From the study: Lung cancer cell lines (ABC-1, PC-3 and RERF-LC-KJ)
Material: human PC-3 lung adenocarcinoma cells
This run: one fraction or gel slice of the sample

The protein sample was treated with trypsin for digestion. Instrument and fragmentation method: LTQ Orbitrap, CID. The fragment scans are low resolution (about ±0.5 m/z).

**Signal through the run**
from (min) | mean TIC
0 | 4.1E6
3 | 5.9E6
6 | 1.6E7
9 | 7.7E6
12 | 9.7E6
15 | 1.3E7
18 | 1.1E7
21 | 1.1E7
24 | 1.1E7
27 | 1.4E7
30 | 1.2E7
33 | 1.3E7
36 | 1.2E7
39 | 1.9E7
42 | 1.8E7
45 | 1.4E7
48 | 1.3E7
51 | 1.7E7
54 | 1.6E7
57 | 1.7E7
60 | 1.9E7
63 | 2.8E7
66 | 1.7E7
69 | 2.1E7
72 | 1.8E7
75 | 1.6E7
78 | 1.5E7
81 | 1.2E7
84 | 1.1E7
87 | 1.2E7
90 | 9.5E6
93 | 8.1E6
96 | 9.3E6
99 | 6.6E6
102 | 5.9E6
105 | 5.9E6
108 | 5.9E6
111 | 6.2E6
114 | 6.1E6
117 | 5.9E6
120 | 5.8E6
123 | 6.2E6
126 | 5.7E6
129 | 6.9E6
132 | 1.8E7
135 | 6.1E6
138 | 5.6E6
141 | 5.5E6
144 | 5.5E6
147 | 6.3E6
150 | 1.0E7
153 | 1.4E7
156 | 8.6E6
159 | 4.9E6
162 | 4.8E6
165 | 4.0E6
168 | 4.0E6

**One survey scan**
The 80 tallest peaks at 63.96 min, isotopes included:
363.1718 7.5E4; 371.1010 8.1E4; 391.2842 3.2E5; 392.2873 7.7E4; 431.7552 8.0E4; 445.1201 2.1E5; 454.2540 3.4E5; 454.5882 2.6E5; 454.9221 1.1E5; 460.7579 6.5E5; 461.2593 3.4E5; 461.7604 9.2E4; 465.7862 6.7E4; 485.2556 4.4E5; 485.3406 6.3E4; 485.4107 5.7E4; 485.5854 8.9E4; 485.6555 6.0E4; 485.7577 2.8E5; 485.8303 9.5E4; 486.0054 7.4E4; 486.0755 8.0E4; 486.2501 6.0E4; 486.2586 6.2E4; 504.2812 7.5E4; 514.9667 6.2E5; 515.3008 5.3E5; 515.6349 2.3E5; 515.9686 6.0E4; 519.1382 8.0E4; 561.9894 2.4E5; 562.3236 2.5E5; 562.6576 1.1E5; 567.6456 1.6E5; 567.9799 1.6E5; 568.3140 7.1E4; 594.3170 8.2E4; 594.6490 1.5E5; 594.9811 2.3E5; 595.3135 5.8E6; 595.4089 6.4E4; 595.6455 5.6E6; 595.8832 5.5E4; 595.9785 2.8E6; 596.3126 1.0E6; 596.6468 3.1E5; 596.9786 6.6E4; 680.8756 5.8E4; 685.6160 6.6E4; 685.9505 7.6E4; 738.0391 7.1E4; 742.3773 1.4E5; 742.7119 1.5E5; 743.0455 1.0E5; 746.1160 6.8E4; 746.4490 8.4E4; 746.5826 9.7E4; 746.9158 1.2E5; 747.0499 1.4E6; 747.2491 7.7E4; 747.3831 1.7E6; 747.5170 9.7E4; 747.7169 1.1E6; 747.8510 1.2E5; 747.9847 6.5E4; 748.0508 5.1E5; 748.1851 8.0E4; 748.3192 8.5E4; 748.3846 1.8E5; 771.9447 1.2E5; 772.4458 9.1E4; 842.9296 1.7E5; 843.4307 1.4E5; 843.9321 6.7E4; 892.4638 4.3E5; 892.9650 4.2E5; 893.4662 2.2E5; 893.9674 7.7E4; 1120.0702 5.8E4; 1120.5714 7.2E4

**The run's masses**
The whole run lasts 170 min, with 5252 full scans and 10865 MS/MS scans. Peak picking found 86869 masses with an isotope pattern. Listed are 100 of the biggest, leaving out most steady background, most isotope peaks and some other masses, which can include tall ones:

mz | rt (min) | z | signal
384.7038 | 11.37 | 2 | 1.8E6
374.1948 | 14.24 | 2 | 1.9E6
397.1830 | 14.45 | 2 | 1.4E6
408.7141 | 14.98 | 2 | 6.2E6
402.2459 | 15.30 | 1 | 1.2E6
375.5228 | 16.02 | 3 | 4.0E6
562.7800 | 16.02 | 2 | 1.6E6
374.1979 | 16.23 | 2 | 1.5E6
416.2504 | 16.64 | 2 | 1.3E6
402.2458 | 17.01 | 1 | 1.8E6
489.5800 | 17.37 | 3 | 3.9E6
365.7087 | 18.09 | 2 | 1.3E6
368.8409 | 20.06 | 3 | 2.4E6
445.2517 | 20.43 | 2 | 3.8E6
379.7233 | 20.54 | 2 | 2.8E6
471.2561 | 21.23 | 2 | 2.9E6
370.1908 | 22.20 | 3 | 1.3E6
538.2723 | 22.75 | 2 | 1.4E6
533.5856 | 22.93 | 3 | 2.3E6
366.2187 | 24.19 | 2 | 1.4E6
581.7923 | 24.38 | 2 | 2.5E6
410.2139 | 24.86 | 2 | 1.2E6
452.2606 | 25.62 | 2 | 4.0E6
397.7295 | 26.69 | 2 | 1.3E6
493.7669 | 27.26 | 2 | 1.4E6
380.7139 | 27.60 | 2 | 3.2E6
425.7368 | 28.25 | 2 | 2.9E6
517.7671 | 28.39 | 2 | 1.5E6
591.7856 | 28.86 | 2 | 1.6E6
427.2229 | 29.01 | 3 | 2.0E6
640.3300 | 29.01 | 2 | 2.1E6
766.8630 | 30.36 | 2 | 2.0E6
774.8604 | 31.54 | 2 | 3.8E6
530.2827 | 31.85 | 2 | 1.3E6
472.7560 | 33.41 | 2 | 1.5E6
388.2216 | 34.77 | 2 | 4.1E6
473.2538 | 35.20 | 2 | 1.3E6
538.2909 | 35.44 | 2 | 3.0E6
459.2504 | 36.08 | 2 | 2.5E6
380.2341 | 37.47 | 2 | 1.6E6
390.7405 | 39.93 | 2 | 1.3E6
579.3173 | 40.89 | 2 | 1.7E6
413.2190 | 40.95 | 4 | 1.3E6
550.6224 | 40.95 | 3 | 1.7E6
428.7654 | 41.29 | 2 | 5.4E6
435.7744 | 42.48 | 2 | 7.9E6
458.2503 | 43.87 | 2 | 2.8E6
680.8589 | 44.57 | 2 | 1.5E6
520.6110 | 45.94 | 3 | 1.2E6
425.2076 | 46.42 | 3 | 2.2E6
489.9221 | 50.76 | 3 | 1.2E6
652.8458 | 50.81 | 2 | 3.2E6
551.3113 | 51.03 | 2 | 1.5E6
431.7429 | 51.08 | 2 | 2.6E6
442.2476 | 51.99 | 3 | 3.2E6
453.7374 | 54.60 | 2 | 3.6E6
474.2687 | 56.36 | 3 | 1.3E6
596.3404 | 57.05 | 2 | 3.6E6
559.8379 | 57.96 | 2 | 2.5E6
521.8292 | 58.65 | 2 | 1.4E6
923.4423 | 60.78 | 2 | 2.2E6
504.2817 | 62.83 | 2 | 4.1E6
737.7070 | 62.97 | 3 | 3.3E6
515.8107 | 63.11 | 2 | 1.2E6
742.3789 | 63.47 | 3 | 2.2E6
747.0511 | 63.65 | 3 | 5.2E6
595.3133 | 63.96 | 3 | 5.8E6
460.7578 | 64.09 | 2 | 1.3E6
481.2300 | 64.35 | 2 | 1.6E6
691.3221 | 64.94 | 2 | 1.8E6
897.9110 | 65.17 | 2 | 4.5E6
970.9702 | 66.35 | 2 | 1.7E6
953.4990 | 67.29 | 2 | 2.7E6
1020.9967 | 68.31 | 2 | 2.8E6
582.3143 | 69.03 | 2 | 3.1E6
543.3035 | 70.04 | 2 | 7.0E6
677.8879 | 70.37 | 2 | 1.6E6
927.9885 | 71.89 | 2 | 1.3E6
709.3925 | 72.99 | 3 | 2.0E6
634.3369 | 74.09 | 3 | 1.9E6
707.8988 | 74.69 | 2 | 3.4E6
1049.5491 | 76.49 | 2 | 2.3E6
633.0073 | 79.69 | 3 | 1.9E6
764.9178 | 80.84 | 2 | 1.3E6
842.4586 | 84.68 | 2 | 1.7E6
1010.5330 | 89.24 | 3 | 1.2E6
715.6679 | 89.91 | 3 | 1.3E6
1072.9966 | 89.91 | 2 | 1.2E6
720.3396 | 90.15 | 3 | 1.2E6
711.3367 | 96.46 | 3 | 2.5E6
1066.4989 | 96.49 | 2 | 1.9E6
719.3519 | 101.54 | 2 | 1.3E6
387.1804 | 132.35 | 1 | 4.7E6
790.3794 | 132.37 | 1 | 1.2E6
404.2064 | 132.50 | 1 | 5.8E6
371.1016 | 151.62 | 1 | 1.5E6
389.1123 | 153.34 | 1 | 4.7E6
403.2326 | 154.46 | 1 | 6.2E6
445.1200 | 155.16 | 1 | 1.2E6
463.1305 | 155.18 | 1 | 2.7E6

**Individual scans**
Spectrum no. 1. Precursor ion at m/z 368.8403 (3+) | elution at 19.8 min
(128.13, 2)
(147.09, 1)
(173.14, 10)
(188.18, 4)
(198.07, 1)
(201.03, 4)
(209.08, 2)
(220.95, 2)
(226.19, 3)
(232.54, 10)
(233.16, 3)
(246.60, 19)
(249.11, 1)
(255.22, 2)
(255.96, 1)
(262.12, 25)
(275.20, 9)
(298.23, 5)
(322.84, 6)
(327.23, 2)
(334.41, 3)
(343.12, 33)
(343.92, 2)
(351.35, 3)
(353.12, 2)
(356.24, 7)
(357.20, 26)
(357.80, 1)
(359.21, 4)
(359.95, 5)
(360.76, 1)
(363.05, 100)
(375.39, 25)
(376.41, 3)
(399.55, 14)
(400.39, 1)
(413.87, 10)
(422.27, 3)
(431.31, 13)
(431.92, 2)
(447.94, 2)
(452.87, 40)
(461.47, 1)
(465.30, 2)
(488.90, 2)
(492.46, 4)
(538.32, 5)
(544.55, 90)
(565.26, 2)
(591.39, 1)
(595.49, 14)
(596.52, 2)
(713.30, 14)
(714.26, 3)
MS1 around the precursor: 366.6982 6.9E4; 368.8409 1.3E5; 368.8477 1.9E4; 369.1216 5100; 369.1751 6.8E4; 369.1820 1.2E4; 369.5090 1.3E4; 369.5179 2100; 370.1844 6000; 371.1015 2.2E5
Annotation:
- 188.18: y3++
- 226.19: b2-H2O+
- 246.60: b4-H2O++
- 262.12: y2+
- 275.20: b5-H2O++
- 298.23: y5++
- 356.24: b3-NH3+
- 363.05: p-H2O+++
- 375.39: y3+
- 376.41: y3+ M+1
- 431.31: y7++
- 538.32: y4+
- 595.49: y5+
- 596.52: y5+ M+1
- 713.30: b6-NH3+
- 714.26: b6-NH3+ M+1
Match: QDEHGYISR, 99%
From: Heat shock protein beta-1 (HSPB1, P04792)

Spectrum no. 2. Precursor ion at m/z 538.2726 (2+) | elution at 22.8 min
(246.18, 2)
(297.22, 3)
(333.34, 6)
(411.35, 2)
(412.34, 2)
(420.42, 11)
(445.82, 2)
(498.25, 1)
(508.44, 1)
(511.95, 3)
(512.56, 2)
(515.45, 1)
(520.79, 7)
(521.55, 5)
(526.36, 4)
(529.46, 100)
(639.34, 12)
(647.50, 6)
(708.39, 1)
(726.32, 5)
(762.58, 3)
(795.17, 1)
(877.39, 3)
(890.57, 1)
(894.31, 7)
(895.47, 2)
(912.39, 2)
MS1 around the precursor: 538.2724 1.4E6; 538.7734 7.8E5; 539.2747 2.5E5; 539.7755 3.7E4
Annotation:
- 297.22: b3-NH3+
- 333.34: y3+
- 411.35: b4-H2O+
- 420.42: y4+
- 445.82: y8++
- 526.36: b5-NH3+
- 529.46: p-H2O++
- 639.34: b6-NH3+
- 647.50: y6+
- 726.32: b7-NH3+
- 762.58: y7+
Match: QGQDNLSSVK, 99%
From: Endoplasmic reticulum resident protein 29 (ERP29, P30040)

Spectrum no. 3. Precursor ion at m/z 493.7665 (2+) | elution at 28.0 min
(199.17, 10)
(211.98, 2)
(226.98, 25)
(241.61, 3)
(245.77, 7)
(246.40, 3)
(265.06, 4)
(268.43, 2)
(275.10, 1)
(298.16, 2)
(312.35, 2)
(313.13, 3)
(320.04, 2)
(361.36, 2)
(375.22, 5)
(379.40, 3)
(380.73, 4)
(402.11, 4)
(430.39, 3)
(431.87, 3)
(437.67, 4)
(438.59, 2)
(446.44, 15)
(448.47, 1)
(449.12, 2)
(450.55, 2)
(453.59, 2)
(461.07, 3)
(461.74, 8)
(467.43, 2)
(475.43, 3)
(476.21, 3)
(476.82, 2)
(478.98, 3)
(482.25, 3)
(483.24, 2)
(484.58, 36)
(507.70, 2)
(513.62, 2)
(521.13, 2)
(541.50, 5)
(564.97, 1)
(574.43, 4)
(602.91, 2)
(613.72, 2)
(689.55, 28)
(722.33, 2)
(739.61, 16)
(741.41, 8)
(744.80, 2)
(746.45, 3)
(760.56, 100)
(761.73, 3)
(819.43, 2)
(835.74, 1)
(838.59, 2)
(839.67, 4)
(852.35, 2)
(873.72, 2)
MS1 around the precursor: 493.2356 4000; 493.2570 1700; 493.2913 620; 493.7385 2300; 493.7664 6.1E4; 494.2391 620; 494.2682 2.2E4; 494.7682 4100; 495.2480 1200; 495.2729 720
Annotation:
- 199.17: a2+
- 226.98: b2+
- 246.40: y2+
- 375.22: y3+
- 446.44: y4+
- 484.58: p-H2O++
- 541.50: b5+
- 574.43: y5+
- 689.55: y6+
- 741.41: b7+
- 760.56: y7+
- 761.73: y7+ M+1
- 873.72: y8+
Match: LLADQAEAR, 99%
From: Large ribosomal subunit protein eL19 (RPL19, P84098)

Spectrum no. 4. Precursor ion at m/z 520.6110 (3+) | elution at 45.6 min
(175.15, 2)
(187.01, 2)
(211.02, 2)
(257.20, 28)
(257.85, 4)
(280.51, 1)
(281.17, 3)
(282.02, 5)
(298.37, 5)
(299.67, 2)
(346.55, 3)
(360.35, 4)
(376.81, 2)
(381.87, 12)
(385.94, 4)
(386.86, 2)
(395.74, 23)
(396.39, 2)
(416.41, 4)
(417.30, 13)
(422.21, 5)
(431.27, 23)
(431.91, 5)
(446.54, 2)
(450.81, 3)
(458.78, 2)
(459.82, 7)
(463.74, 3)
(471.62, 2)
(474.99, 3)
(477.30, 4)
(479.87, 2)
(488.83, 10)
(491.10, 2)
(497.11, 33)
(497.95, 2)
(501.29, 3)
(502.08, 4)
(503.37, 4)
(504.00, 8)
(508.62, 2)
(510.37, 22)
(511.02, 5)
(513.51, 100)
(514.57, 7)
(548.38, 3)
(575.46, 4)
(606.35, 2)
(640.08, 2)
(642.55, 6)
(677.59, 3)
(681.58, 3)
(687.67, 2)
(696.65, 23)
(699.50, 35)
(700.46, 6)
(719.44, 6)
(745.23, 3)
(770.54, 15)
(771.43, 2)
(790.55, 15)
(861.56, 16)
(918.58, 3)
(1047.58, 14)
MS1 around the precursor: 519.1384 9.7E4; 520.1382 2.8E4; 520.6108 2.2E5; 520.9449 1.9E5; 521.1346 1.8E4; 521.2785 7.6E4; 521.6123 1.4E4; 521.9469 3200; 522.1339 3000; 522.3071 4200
Annotation:
- 257.20: y4++
- 385.94: y7++
- 395.74: b7++
- 416.41: y3+
- 431.27: b8++
- 459.82: b9++
- 497.11: y13+++
- 513.51: y4+
- 514.57: y4+ M+1
- 548.38: b5+
- 575.46: y10++
- 640.08: y11++
- 642.55: y5+
- 681.58: y6-H2O+
- 696.65: y12++
- 699.50: y6+
- 700.46: y6+ M+1
- 745.23: y13++
- 770.54: y7+
- 771.43: y7+ M+1
- 790.55: b7+
- 861.56: b8+
- 918.58: b9+
- 1047.58: b10+
Match: APLEHELAGEPQLR, 99%
From: Chloride intracellular channel protein 3 (CLIC3, O95833)

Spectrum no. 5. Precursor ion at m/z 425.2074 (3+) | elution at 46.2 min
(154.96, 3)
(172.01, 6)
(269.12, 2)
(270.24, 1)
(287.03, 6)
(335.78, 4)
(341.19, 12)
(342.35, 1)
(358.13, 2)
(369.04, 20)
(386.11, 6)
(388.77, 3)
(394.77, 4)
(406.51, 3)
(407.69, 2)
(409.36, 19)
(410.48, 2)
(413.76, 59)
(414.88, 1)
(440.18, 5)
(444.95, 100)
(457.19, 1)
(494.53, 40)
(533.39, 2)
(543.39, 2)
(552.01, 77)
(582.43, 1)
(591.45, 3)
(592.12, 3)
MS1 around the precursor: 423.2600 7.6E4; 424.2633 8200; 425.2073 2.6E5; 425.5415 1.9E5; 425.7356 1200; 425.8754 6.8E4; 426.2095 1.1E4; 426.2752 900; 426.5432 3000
Annotation:
- 154.96: b2-NH3+
- 172.01: b2+
- 269.12: b3-H2O+
- 287.03: b3+
- 335.78: y5++
- 369.04: b4-NH3+ or y3-NH3+
- 409.36: y6++
- 440.18: b5-NH3+
- 444.95: y7++ or b8++
- 457.19: b5+
- 494.53: y8++
- 552.01: y9++
Match: GNDVAFHFNPR, 99%
From: Galectin-3 (LGALS3, P17931)

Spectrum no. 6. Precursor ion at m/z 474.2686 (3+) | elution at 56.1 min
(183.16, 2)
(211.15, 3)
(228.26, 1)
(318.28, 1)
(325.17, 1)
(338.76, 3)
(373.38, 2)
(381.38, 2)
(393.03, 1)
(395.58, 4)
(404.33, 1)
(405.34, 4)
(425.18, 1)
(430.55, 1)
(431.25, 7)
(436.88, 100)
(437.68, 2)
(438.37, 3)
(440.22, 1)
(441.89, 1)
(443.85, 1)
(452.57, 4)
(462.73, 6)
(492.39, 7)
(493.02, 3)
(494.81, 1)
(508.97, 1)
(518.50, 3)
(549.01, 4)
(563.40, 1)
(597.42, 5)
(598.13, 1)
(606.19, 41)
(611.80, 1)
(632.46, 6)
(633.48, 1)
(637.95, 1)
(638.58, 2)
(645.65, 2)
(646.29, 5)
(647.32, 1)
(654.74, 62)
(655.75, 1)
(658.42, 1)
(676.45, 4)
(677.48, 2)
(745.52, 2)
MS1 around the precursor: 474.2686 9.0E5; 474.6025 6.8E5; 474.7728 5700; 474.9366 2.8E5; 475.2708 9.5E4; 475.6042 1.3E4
Annotation:
- 211.15: b2+
- 338.76: b6++
- 373.38: y7++
- 395.58: b7++
- 405.34: y4+
- 436.88: y12+++
- 438.37: b4+
- 452.57: b8++
- 492.39: y9++
- 518.50: y5+
- 549.01: y10++
- 606.19: y11++
- 632.46: y6+
- 633.48: y6+ M+1
- 654.74: y12++
- 676.45: b6+
- 677.48: b6+ M+1
Match: LPNLTHLNLSGNK, 99%
From: Acidic leucine-rich nuclear phosphoprotein 32 family member B (ANP32B, Q92688)

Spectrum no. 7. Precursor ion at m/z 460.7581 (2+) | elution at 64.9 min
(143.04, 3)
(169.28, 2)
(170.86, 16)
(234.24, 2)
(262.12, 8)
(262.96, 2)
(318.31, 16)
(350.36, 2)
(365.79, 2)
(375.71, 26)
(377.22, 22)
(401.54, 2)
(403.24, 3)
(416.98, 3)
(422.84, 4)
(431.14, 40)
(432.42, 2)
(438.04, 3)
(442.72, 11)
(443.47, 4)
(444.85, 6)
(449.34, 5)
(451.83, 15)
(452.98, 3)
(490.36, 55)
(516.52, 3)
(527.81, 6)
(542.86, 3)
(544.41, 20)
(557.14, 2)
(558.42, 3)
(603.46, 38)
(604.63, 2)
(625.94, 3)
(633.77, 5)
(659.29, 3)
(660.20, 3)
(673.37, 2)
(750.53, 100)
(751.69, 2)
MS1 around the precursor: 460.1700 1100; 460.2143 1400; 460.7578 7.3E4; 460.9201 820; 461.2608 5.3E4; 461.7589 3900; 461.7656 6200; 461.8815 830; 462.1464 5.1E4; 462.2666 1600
Annotation:
- 143.04: a2+
- 262.12: y2+
- 318.31: b3+
- 375.71: y6++
- 377.22: y3+
- 431.14: b4+
- 432.42: y7++
- 451.83: p-H2O++
- 490.36: y4+
- 544.41: b5+
- 603.46: y5+
- 604.63: y5+ M+1
- 659.29: b6+
- 750.53: y6+
- 751.69: y6+ M+1
Match: GLFIIDDK, 99%
From: Peroxiredoxin-1 (PRDX1, Q06830) (or a close relative)

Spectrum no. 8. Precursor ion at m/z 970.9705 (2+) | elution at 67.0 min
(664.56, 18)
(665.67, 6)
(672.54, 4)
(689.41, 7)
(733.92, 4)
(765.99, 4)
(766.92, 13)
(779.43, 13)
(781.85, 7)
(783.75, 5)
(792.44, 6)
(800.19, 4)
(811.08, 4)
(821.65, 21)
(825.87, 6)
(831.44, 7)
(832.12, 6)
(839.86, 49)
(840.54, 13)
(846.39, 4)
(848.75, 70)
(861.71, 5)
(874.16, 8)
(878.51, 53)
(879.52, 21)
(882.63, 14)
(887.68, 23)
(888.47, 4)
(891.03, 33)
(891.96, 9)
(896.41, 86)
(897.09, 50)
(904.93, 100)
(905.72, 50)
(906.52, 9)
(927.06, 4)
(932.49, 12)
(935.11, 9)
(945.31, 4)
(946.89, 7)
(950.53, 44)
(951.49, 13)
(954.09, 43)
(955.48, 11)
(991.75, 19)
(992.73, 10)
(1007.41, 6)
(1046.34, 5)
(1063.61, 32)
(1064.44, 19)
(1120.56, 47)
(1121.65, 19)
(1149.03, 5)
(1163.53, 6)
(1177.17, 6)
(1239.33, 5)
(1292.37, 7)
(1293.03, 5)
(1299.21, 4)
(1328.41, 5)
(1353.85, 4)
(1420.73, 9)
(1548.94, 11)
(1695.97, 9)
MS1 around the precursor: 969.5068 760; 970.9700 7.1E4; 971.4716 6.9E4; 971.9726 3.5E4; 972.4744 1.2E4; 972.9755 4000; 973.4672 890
Annotation:
- 664.56: b6+
- 665.67: b6+ M+1
- 779.43: b7+
- 821.65: y7+ or y14++
- 848.75: b15++
- 878.51: b8+
- 879.52: b8+ M+1
- 932.49: y8-H2O+
- 950.53: y8+
- 951.49: y8+ M+1
- 991.75: b9+
- 992.73: b9+ M+1
- 1063.61: y9+
- 1064.44: y9+ M+1
- 1120.56: b10+
- 1121.65: b10+ M+1
- 1420.73: b13+
- 1548.94: b14+
- 1695.97: b15+
Match: LGEHNIDVLEGNEQFIN, 99%
From: Trypsin (P00761, Sus scrofa), a common contaminant

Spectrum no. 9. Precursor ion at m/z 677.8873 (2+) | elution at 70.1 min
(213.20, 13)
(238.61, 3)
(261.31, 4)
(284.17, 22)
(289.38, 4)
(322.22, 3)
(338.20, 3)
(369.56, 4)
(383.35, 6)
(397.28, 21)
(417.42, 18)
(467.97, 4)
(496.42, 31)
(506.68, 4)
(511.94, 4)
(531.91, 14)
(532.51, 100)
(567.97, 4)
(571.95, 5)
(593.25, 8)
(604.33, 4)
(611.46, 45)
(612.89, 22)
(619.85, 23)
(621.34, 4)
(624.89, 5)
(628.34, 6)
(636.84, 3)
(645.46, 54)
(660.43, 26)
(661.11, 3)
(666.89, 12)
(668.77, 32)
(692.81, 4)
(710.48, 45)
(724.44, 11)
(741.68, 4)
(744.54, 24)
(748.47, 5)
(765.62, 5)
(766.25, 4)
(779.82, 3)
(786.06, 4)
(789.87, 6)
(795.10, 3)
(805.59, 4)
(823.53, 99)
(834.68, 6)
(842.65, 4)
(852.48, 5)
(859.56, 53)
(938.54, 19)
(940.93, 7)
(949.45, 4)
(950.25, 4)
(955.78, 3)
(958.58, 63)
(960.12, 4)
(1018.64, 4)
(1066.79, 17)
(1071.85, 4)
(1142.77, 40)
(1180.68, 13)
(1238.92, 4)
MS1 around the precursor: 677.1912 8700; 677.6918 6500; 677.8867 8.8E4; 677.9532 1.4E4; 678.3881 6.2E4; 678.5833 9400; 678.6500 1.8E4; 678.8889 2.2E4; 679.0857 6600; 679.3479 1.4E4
Annotation:
- 213.20: b2+
- 284.17: b3+
- 289.38: y2+
- 397.28: b4+
- 417.42: y3+
- 496.42: b5+
- 532.51: y4+
- 571.95: y10++
- 593.25: b6-H2O+
- 611.46: b6+
- 628.34: y5-NH3+
- 645.46: y5+
- 668.77: p-H2O++
- 710.48: b7+
- 744.54: y6+
- 805.59: b8-H2O+
- 823.53: b8+
- 859.56: y7+
- 938.54: b9+
- 958.58: y8+
- 1066.79: b10+
- 1071.85: y9+
- 1142.77: y10+
- 1180.68: b11+
Match: LVAIVDVIDQNR, 99%
From: Large ribosomal subunit protein eL14 (RPL14, P50914)

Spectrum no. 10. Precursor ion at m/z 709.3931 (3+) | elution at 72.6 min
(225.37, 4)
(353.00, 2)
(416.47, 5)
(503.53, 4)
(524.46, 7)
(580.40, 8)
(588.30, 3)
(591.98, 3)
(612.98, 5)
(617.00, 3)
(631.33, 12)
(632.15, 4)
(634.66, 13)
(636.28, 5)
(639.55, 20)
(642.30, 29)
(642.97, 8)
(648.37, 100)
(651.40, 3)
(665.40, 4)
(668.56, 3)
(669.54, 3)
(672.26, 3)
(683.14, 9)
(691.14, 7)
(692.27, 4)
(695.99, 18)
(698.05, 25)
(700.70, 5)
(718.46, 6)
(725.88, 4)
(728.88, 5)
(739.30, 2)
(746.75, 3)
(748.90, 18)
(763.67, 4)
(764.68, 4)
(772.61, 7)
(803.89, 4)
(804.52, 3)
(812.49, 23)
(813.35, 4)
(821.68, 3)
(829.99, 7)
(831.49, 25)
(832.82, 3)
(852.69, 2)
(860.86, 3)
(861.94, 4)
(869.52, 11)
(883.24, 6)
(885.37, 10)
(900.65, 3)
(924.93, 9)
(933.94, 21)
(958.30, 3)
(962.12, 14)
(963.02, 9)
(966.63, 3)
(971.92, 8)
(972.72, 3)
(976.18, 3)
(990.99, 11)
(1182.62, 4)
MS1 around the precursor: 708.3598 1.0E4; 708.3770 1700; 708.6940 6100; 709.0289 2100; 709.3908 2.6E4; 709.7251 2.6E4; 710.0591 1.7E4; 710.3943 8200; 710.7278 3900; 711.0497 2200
Annotation:
- 580.40: b6+
- 591.98: b11++
- 631.33: y6+
- 632.15: y6+ M+1
- 639.55: b12-H2O++
- 648.37: b12++ or y18+++
- 695.99: b13-H2O++
- 718.46: y7+
- 748.90: b14++
- 812.49: b15++
- 831.49: y8+
- 869.52: b16++
- 924.93: b17-H2O++ or b17-NH3++
- 933.94: b17++
- 962.12: b18++
- 971.92: y18++
- 990.99: b19++
- 1182.62: b11+
Match: ALPGQLKPFETLLSQNQGGK, 99%
From: Glutathione S-transferase P (GSTP1, P09211)

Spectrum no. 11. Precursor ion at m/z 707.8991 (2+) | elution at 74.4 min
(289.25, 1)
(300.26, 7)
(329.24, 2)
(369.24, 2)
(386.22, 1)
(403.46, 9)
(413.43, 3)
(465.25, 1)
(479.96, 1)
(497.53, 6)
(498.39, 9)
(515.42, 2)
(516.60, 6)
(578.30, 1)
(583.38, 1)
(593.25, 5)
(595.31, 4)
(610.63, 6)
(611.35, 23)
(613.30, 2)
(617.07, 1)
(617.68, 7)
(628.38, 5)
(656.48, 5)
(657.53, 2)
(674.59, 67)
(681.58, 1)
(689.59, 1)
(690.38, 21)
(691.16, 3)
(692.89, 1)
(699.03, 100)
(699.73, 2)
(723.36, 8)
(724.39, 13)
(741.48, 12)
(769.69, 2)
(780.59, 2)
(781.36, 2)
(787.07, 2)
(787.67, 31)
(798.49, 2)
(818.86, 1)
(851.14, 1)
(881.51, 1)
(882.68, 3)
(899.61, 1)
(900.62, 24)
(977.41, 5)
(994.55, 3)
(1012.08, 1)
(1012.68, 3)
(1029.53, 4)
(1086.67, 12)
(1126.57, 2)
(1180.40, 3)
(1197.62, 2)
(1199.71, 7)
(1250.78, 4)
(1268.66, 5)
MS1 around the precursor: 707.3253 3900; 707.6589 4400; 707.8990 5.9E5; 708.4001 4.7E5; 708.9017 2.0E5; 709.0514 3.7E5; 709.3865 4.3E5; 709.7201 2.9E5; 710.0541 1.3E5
Annotation:
- 329.24: b3+
- 369.24: b4-NH3+
- 403.46: y4+
- 498.39: y5-H2O+ or b5-NH3+
- 516.60: y5+
- 611.35: b6-NH3+
- 628.38: b6+
- 656.48: y7-H2O+
- 657.53: y7-H2O+ M+1
- 674.59: y7+
- 699.03: p-H2O++
- 723.36: b7-H2O+
- 724.39: b7-NH3+
- 741.48: b7+
- 780.59: b8-H2O+
- 787.67: y8+
- 798.49: b8+
- 900.62: y9+
- 994.55: b10-H2O+
- 1029.53: y10+
- 1086.67: y11+
- 1199.71: y12+
- 1250.78: b13-H2O+
Match: QSLGELIGTLNAAK, 99%
From: Triosephosphate isomerase (TPI1, P60174)

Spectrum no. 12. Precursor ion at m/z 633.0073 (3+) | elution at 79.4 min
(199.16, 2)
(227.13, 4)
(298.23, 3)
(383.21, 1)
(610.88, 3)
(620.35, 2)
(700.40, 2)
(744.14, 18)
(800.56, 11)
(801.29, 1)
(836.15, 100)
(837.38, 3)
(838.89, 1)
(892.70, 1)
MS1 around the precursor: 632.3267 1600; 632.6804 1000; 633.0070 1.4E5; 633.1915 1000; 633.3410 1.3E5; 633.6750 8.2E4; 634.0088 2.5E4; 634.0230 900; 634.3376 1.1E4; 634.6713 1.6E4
Annotation:
- 227.13: b2+
- 298.23: b3+
- 700.40: y12++
- 744.14: y13++
- 800.56: y14++
- 836.15: y15++
Match: LIALSIDSVEDHLAWSK, 90%
From: Peroxiredoxin-6 (PRDX6, P30041)

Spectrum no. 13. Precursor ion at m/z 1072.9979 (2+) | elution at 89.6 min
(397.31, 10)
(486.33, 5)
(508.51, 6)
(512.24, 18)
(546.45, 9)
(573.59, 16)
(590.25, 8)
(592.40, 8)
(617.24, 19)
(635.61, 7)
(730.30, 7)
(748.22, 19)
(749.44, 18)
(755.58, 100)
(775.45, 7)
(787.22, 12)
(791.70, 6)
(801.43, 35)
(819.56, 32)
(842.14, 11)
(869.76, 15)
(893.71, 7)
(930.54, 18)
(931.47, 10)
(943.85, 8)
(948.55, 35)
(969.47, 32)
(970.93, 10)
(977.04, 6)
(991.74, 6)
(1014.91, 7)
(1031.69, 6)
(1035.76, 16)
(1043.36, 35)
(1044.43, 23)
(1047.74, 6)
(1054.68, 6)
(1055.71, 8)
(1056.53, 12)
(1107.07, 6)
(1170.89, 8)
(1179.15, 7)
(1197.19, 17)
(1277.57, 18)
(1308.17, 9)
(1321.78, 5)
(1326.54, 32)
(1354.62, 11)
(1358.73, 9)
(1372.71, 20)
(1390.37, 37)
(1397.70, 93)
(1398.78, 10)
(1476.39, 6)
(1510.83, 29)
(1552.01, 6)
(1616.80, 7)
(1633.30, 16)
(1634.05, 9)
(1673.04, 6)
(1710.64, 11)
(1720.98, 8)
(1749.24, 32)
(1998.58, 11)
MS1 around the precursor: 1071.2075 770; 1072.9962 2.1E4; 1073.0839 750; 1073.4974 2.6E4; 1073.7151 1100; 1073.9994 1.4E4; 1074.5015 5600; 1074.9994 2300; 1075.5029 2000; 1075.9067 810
Annotation:
- 397.31: y3+
- 512.24: y4+
- 590.25: y10-H2O++
- 617.24: b6-H2O+
- 730.30: b7-H2O+
- 748.22: b7+
- 755.58: y6+
- 791.70: y14++
- 801.43: b8-H2O+
- 819.56: b8+
- 930.54: b9-H2O+
- 931.47: b9-H2O+ M+1
- 948.55: b9+
- 969.47: y8+
- 1277.57: b12+
- 1326.54: y11+
- 1372.71: b13-H2O+
- 1397.70: y12+
- 1398.78: y12+ M+1
- 1510.83: y13+
- 1616.80: b15-NH3+
- 1710.64: y15+
- 1720.98: a16+
Match: TAFDEAIAELDTLNEDSYK, 99%
From: 14-3-3 protein theta (YWHAQ, P27348)

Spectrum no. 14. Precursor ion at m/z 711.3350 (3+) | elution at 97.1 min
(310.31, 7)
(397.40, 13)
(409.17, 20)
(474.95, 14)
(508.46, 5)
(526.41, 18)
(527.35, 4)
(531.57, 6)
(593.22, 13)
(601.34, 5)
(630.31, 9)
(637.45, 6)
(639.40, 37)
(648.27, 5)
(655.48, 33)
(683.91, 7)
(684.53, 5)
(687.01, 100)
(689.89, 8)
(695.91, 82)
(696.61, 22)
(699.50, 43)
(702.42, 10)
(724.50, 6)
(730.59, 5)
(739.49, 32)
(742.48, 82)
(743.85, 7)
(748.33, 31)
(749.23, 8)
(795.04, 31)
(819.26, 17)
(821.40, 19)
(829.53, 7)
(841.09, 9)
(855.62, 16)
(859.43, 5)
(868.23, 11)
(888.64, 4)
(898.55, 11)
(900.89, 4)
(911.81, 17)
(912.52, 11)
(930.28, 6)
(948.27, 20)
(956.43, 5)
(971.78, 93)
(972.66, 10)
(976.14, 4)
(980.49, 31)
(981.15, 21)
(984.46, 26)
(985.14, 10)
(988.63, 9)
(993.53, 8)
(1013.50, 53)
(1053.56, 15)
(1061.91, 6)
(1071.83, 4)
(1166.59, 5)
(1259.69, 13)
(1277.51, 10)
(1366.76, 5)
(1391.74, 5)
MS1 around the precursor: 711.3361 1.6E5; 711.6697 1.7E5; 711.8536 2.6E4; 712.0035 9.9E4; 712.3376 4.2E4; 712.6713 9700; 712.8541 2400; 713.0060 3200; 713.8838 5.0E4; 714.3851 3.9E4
Annotation:
- 310.31: y2+
- 397.40: y3+
- 474.95: b9++
- 508.46: y4-H2O+
- 526.41: y4+
- 527.35: y4+ M+1
- 531.57: b10++
- 593.22: y10++
- 637.45: y5-H2O+
- 639.40: b12++
- 655.48: y5+
- 687.01: b13-H2O++
- 695.91: b13++
- 724.50: y6-H2O+
- 739.49: b14++
- 742.48: y6+
- 748.33: b7+
- 749.23: b7+ M+1
- 795.04: b15-H2O++
- 855.62: y7+
- 956.43: y8+
- 971.78: y17-H2O++
- 980.49: y17++
- 993.53: b18++
- 1071.83: y9+
- 1259.69: b12-H2O+
- 1277.51: b12+
- 1366.76: y12-H2O+
Match: TAFDEAIAELDTLSEESYK, 99%
From: 14-3-3 protein zeta/delta (YWHAZ, P63104)

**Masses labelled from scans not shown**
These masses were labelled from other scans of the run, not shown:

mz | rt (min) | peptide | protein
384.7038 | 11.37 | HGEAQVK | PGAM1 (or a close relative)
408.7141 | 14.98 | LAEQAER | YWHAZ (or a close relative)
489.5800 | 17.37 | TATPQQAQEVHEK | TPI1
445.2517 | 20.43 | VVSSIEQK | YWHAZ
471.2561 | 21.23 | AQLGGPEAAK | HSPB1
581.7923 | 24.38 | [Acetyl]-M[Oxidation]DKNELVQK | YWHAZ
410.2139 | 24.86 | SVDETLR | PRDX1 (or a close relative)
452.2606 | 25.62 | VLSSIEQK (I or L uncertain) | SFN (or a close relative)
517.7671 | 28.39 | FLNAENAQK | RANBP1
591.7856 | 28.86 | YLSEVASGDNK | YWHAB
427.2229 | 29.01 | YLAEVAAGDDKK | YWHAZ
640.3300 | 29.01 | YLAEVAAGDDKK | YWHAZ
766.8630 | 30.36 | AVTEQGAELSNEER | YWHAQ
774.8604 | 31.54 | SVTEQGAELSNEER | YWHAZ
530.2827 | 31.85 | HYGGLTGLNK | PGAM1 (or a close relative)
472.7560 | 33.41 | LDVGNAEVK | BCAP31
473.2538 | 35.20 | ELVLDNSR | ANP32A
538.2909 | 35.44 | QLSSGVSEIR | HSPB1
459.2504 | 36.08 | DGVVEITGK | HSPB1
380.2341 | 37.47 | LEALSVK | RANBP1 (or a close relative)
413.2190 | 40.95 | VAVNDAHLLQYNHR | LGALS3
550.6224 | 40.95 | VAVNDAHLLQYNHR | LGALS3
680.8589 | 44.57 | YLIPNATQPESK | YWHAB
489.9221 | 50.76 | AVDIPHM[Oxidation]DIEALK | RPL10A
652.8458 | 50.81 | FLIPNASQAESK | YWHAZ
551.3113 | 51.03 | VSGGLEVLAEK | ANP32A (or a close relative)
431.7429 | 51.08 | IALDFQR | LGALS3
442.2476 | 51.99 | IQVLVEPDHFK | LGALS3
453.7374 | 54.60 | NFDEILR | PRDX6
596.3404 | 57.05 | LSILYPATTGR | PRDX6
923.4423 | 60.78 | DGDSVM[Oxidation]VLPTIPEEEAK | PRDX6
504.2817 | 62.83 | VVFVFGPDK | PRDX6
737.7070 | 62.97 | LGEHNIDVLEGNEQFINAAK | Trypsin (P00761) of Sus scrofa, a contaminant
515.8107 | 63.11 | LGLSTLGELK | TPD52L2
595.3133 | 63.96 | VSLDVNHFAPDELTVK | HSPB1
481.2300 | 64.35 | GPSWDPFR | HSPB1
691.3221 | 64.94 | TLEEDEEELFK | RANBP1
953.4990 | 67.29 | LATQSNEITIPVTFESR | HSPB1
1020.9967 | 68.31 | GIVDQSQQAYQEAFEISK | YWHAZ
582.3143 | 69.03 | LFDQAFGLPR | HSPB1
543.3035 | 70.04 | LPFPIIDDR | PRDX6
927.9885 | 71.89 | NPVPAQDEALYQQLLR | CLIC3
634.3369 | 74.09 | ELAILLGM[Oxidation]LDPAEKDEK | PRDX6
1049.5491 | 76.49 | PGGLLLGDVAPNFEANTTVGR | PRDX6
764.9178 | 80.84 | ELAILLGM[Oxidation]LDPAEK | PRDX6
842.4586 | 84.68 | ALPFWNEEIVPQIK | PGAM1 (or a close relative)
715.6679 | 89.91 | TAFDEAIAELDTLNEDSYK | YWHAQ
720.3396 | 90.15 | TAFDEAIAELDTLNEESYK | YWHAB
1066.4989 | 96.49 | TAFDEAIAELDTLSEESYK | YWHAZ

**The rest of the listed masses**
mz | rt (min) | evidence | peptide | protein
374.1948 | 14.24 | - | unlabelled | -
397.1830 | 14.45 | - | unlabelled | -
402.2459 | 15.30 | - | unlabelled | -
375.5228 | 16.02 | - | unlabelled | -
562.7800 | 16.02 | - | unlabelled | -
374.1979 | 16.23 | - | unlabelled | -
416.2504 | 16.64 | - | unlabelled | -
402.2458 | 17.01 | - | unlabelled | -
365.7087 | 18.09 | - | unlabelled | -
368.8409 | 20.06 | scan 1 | QDEHGYISR | HSPB1
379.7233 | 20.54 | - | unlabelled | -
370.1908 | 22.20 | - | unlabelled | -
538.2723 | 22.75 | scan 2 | QGQDNLSSVK | ERP29
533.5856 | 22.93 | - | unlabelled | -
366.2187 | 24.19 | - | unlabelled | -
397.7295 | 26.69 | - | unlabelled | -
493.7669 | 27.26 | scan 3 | LLADQAEAR | RPL19
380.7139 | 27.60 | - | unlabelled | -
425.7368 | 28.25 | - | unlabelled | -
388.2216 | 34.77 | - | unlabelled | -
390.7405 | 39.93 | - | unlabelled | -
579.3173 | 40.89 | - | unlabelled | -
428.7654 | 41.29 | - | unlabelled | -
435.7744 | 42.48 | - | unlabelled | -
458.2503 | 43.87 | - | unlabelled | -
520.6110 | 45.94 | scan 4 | APLEHELAGEPQLR | CLIC3
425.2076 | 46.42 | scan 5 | GNDVAFHFNPR | LGALS3
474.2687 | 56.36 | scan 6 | LPNLTHLNLSGNK | ANP32B
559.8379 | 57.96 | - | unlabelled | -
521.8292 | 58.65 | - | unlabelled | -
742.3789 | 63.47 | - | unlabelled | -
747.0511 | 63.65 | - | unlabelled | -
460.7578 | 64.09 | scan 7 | GLFIIDDK | PRDX1 (or a close relative)
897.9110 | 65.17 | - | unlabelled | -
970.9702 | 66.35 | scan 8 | LGEHNIDVLEGNEQFIN | Trypsin (P00761) of Sus scrofa, a contaminant
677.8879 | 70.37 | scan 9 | LVAIVDVIDQNR | RPL14
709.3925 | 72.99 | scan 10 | ALPGQLKPFETLLSQNQGGK | GSTP1
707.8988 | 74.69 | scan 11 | QSLGELIGTLNAAK | TPI1
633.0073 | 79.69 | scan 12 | LIALSIDSVEDHLAWSK | PRDX6
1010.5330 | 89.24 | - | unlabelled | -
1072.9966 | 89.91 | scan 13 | TAFDEAIAELDTLNEDSYK | YWHAQ
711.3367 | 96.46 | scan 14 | TAFDEAIAELDTLSEESYK | YWHAZ
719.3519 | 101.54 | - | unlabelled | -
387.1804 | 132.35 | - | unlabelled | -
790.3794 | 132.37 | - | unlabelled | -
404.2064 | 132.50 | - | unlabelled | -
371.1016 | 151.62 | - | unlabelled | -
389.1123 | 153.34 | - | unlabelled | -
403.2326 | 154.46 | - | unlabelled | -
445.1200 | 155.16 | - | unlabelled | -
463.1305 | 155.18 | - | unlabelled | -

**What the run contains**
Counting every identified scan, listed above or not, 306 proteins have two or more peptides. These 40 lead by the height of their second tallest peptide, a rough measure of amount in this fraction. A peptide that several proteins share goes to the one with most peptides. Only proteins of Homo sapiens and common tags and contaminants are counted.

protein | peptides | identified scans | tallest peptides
14-3-3 protein zeta/delta (YWHAZ, P63104) | 19 | 49 | 6.4E6 6.2E6 4.2E6
Peroxiredoxin-6 (PRDX6, P30041) | 23 | 65 | 7.0E6 4.1E6 3.6E6
Triosephosphate isomerase (TPI1, P60174) | 16 | 41 | 3.9E6 3.4E6 3.3E6
Trypsin (P00761, Sus scrofa), a common contaminant | 8 | 19 | 7.7E6 3.3E6 1.7E6
Heat shock protein beta-1 (HSPB1, P04792) | 16 | 45 | 5.8E6 3.1E6 3.0E6
Galectin-3 (LGALS3, P17931) | 12 | 27 | 3.2E6 2.6E6 2.2E6
Phosphoglycerate mutase 1 (PGAM1, P18669) | 13 | 23 | 1.8E6 1.7E6 1.3E6
Ran-specific GTPase-activating protein (RANBP1, P43487) | 6 | 7 | 1.8E6 1.6E6 1.5E6
Acidic leucine-rich nuclear phosphoprotein 32 family member A (ANP32A, P39687) | 8 | 14 | 3.0E6 1.5E6 1.3E6
14-3-3 protein beta/alpha (YWHAB, P31946) | 6 | 14 | 1.6E6 1.5E6 1.2E6
Endoplasmic reticulum resident protein 29 (ERP29, P30040) | 11 | 23 | 2.1E6 1.4E6 8.8E5
14-3-3 protein theta (YWHAQ, P27348) | 5 | 14 | 2.0E6 1.3E6 1.1E6
Peroxiredoxin-1 (PRDX1, Q06830) | 10 | 16 | 1.3E6 1.2E6 1.1E6
Large ribosomal subunit protein uL1 (RPL10A, P62906) | 10 | 14 | 1.2E6 1.2E6 1.0E6
Chloride intracellular channel protein 3 (CLIC3, O95833) | 8 | 14 | 1.3E6 1.2E6 1.1E6
Peroxiredoxin-4 (PRDX4, Q13162) | 9 | 12 | 1.2E6 9.9E5 9.3E5
Tumor protein D54 (TPD52L2, O43399) | 11 | 15 | 1.2E6 9.6E5 9.2E5
High mobility group protein B1 (HMGB1, P09429) | 7 | 15 | 9.2E5 9.0E5 8.7E5
B-cell receptor-associated protein 31 (BCAP31, P51572) | 16 | 23 | 1.5E6 8.8E5 7.8E5
14-3-3 protein gamma (YWHAG, P61981) | 6 | 9 | 9.4E5 8.7E5 6.7E5
Acidic leucine-rich nuclear phosphoprotein 32 family member B (ANP32B, Q92688) | 3 | 7 | 1.3E6 8.7E5 7.7E5
Glutathione S-transferase P (GSTP1, P09211) | 12 | 24 | 2.0E6 8.3E5 6.6E5
Small ribosomal subunit protein eS8 (RPS8, P62241) | 5 | 8 | 1.1E6 8.3E5 6.0E5
Prohibitin 1 (PHB1, P35232) | 13 | 17 | 8.1E5 7.4E5 6.2E5
Persulfide dioxygenase ETHE1, mitochondrial (ETHE1, O95571) | 9 | 13 | 8.2E5 7.2E5 6.8E5
Large ribosomal subunit protein eL19 (RPL19, P84098) | 4 | 6 | 1.4E6 6.9E5 3.9E5
Large ribosomal subunit protein eL14 (RPL14, P50914) | 5 | 7 | 1.6E6 6.8E5 1.4E5
Calpain small subunit 1 (CAPNS1, P04632) | 9 | 14 | 7.4E5 6.7E5 3.8E5
Platelet-activating factor acetylhydrolase IB subunit alpha1 (PAFAH1B3, Q15102) | 10 | 12 | 8.1E5 6.5E5 3.3E5
Enoyl-CoA hydratase, mitochondrial (ECHS1, P30084) | 14 | 24 | 7.1E5 6.3E5 5.5E5
Membrane-associated progesterone receptor component 2 (PGRMC2, O15173) | 8 | 13 | 8.5E5 6.1E5 2.4E5
Phosphoserine phosphatase (PSPH, P78330) | 8 | 8 | 6.6E5 5.7E5 3.2E5
Pro-cathepsin H (CTSH, P09668) | 5 | 8 | 7.9E5 5.4E5 1.3E5
Proteasome subunit alpha type-3 (PSMA3, P25788) | 10 | 14 | 5.5E5 5.3E5 3.6E5
Cathepsin D (CTSD, P07339) | 11 | 17 | 7.1E5 5.0E5 4.5E5
Small nuclear ribonucleoprotein-associated proteins B and B' (SNRPB, P14678) | 5 | 15 | 7.1E5 4.9E5 4.4E5
Ras-related protein Rab-1A (RAB1A, P62820) | 9 | 10 | 7.8E5 4.8E5 3.2E5
Large ribosomal subunit protein eL13 (RPL13, P26373) | 7 | 10 | 6.8E5 4.7E5 4.5E5
Hypoxanthine-guanine phosphoribosyltransferase (HPRT1, P00492) | 5 | 6 | 4.8E5 4.7E5 3.5E5
14-3-3 protein sigma (SFN, P31947) | 11 | 18 | 4.0E6 4.4E5 3.2E5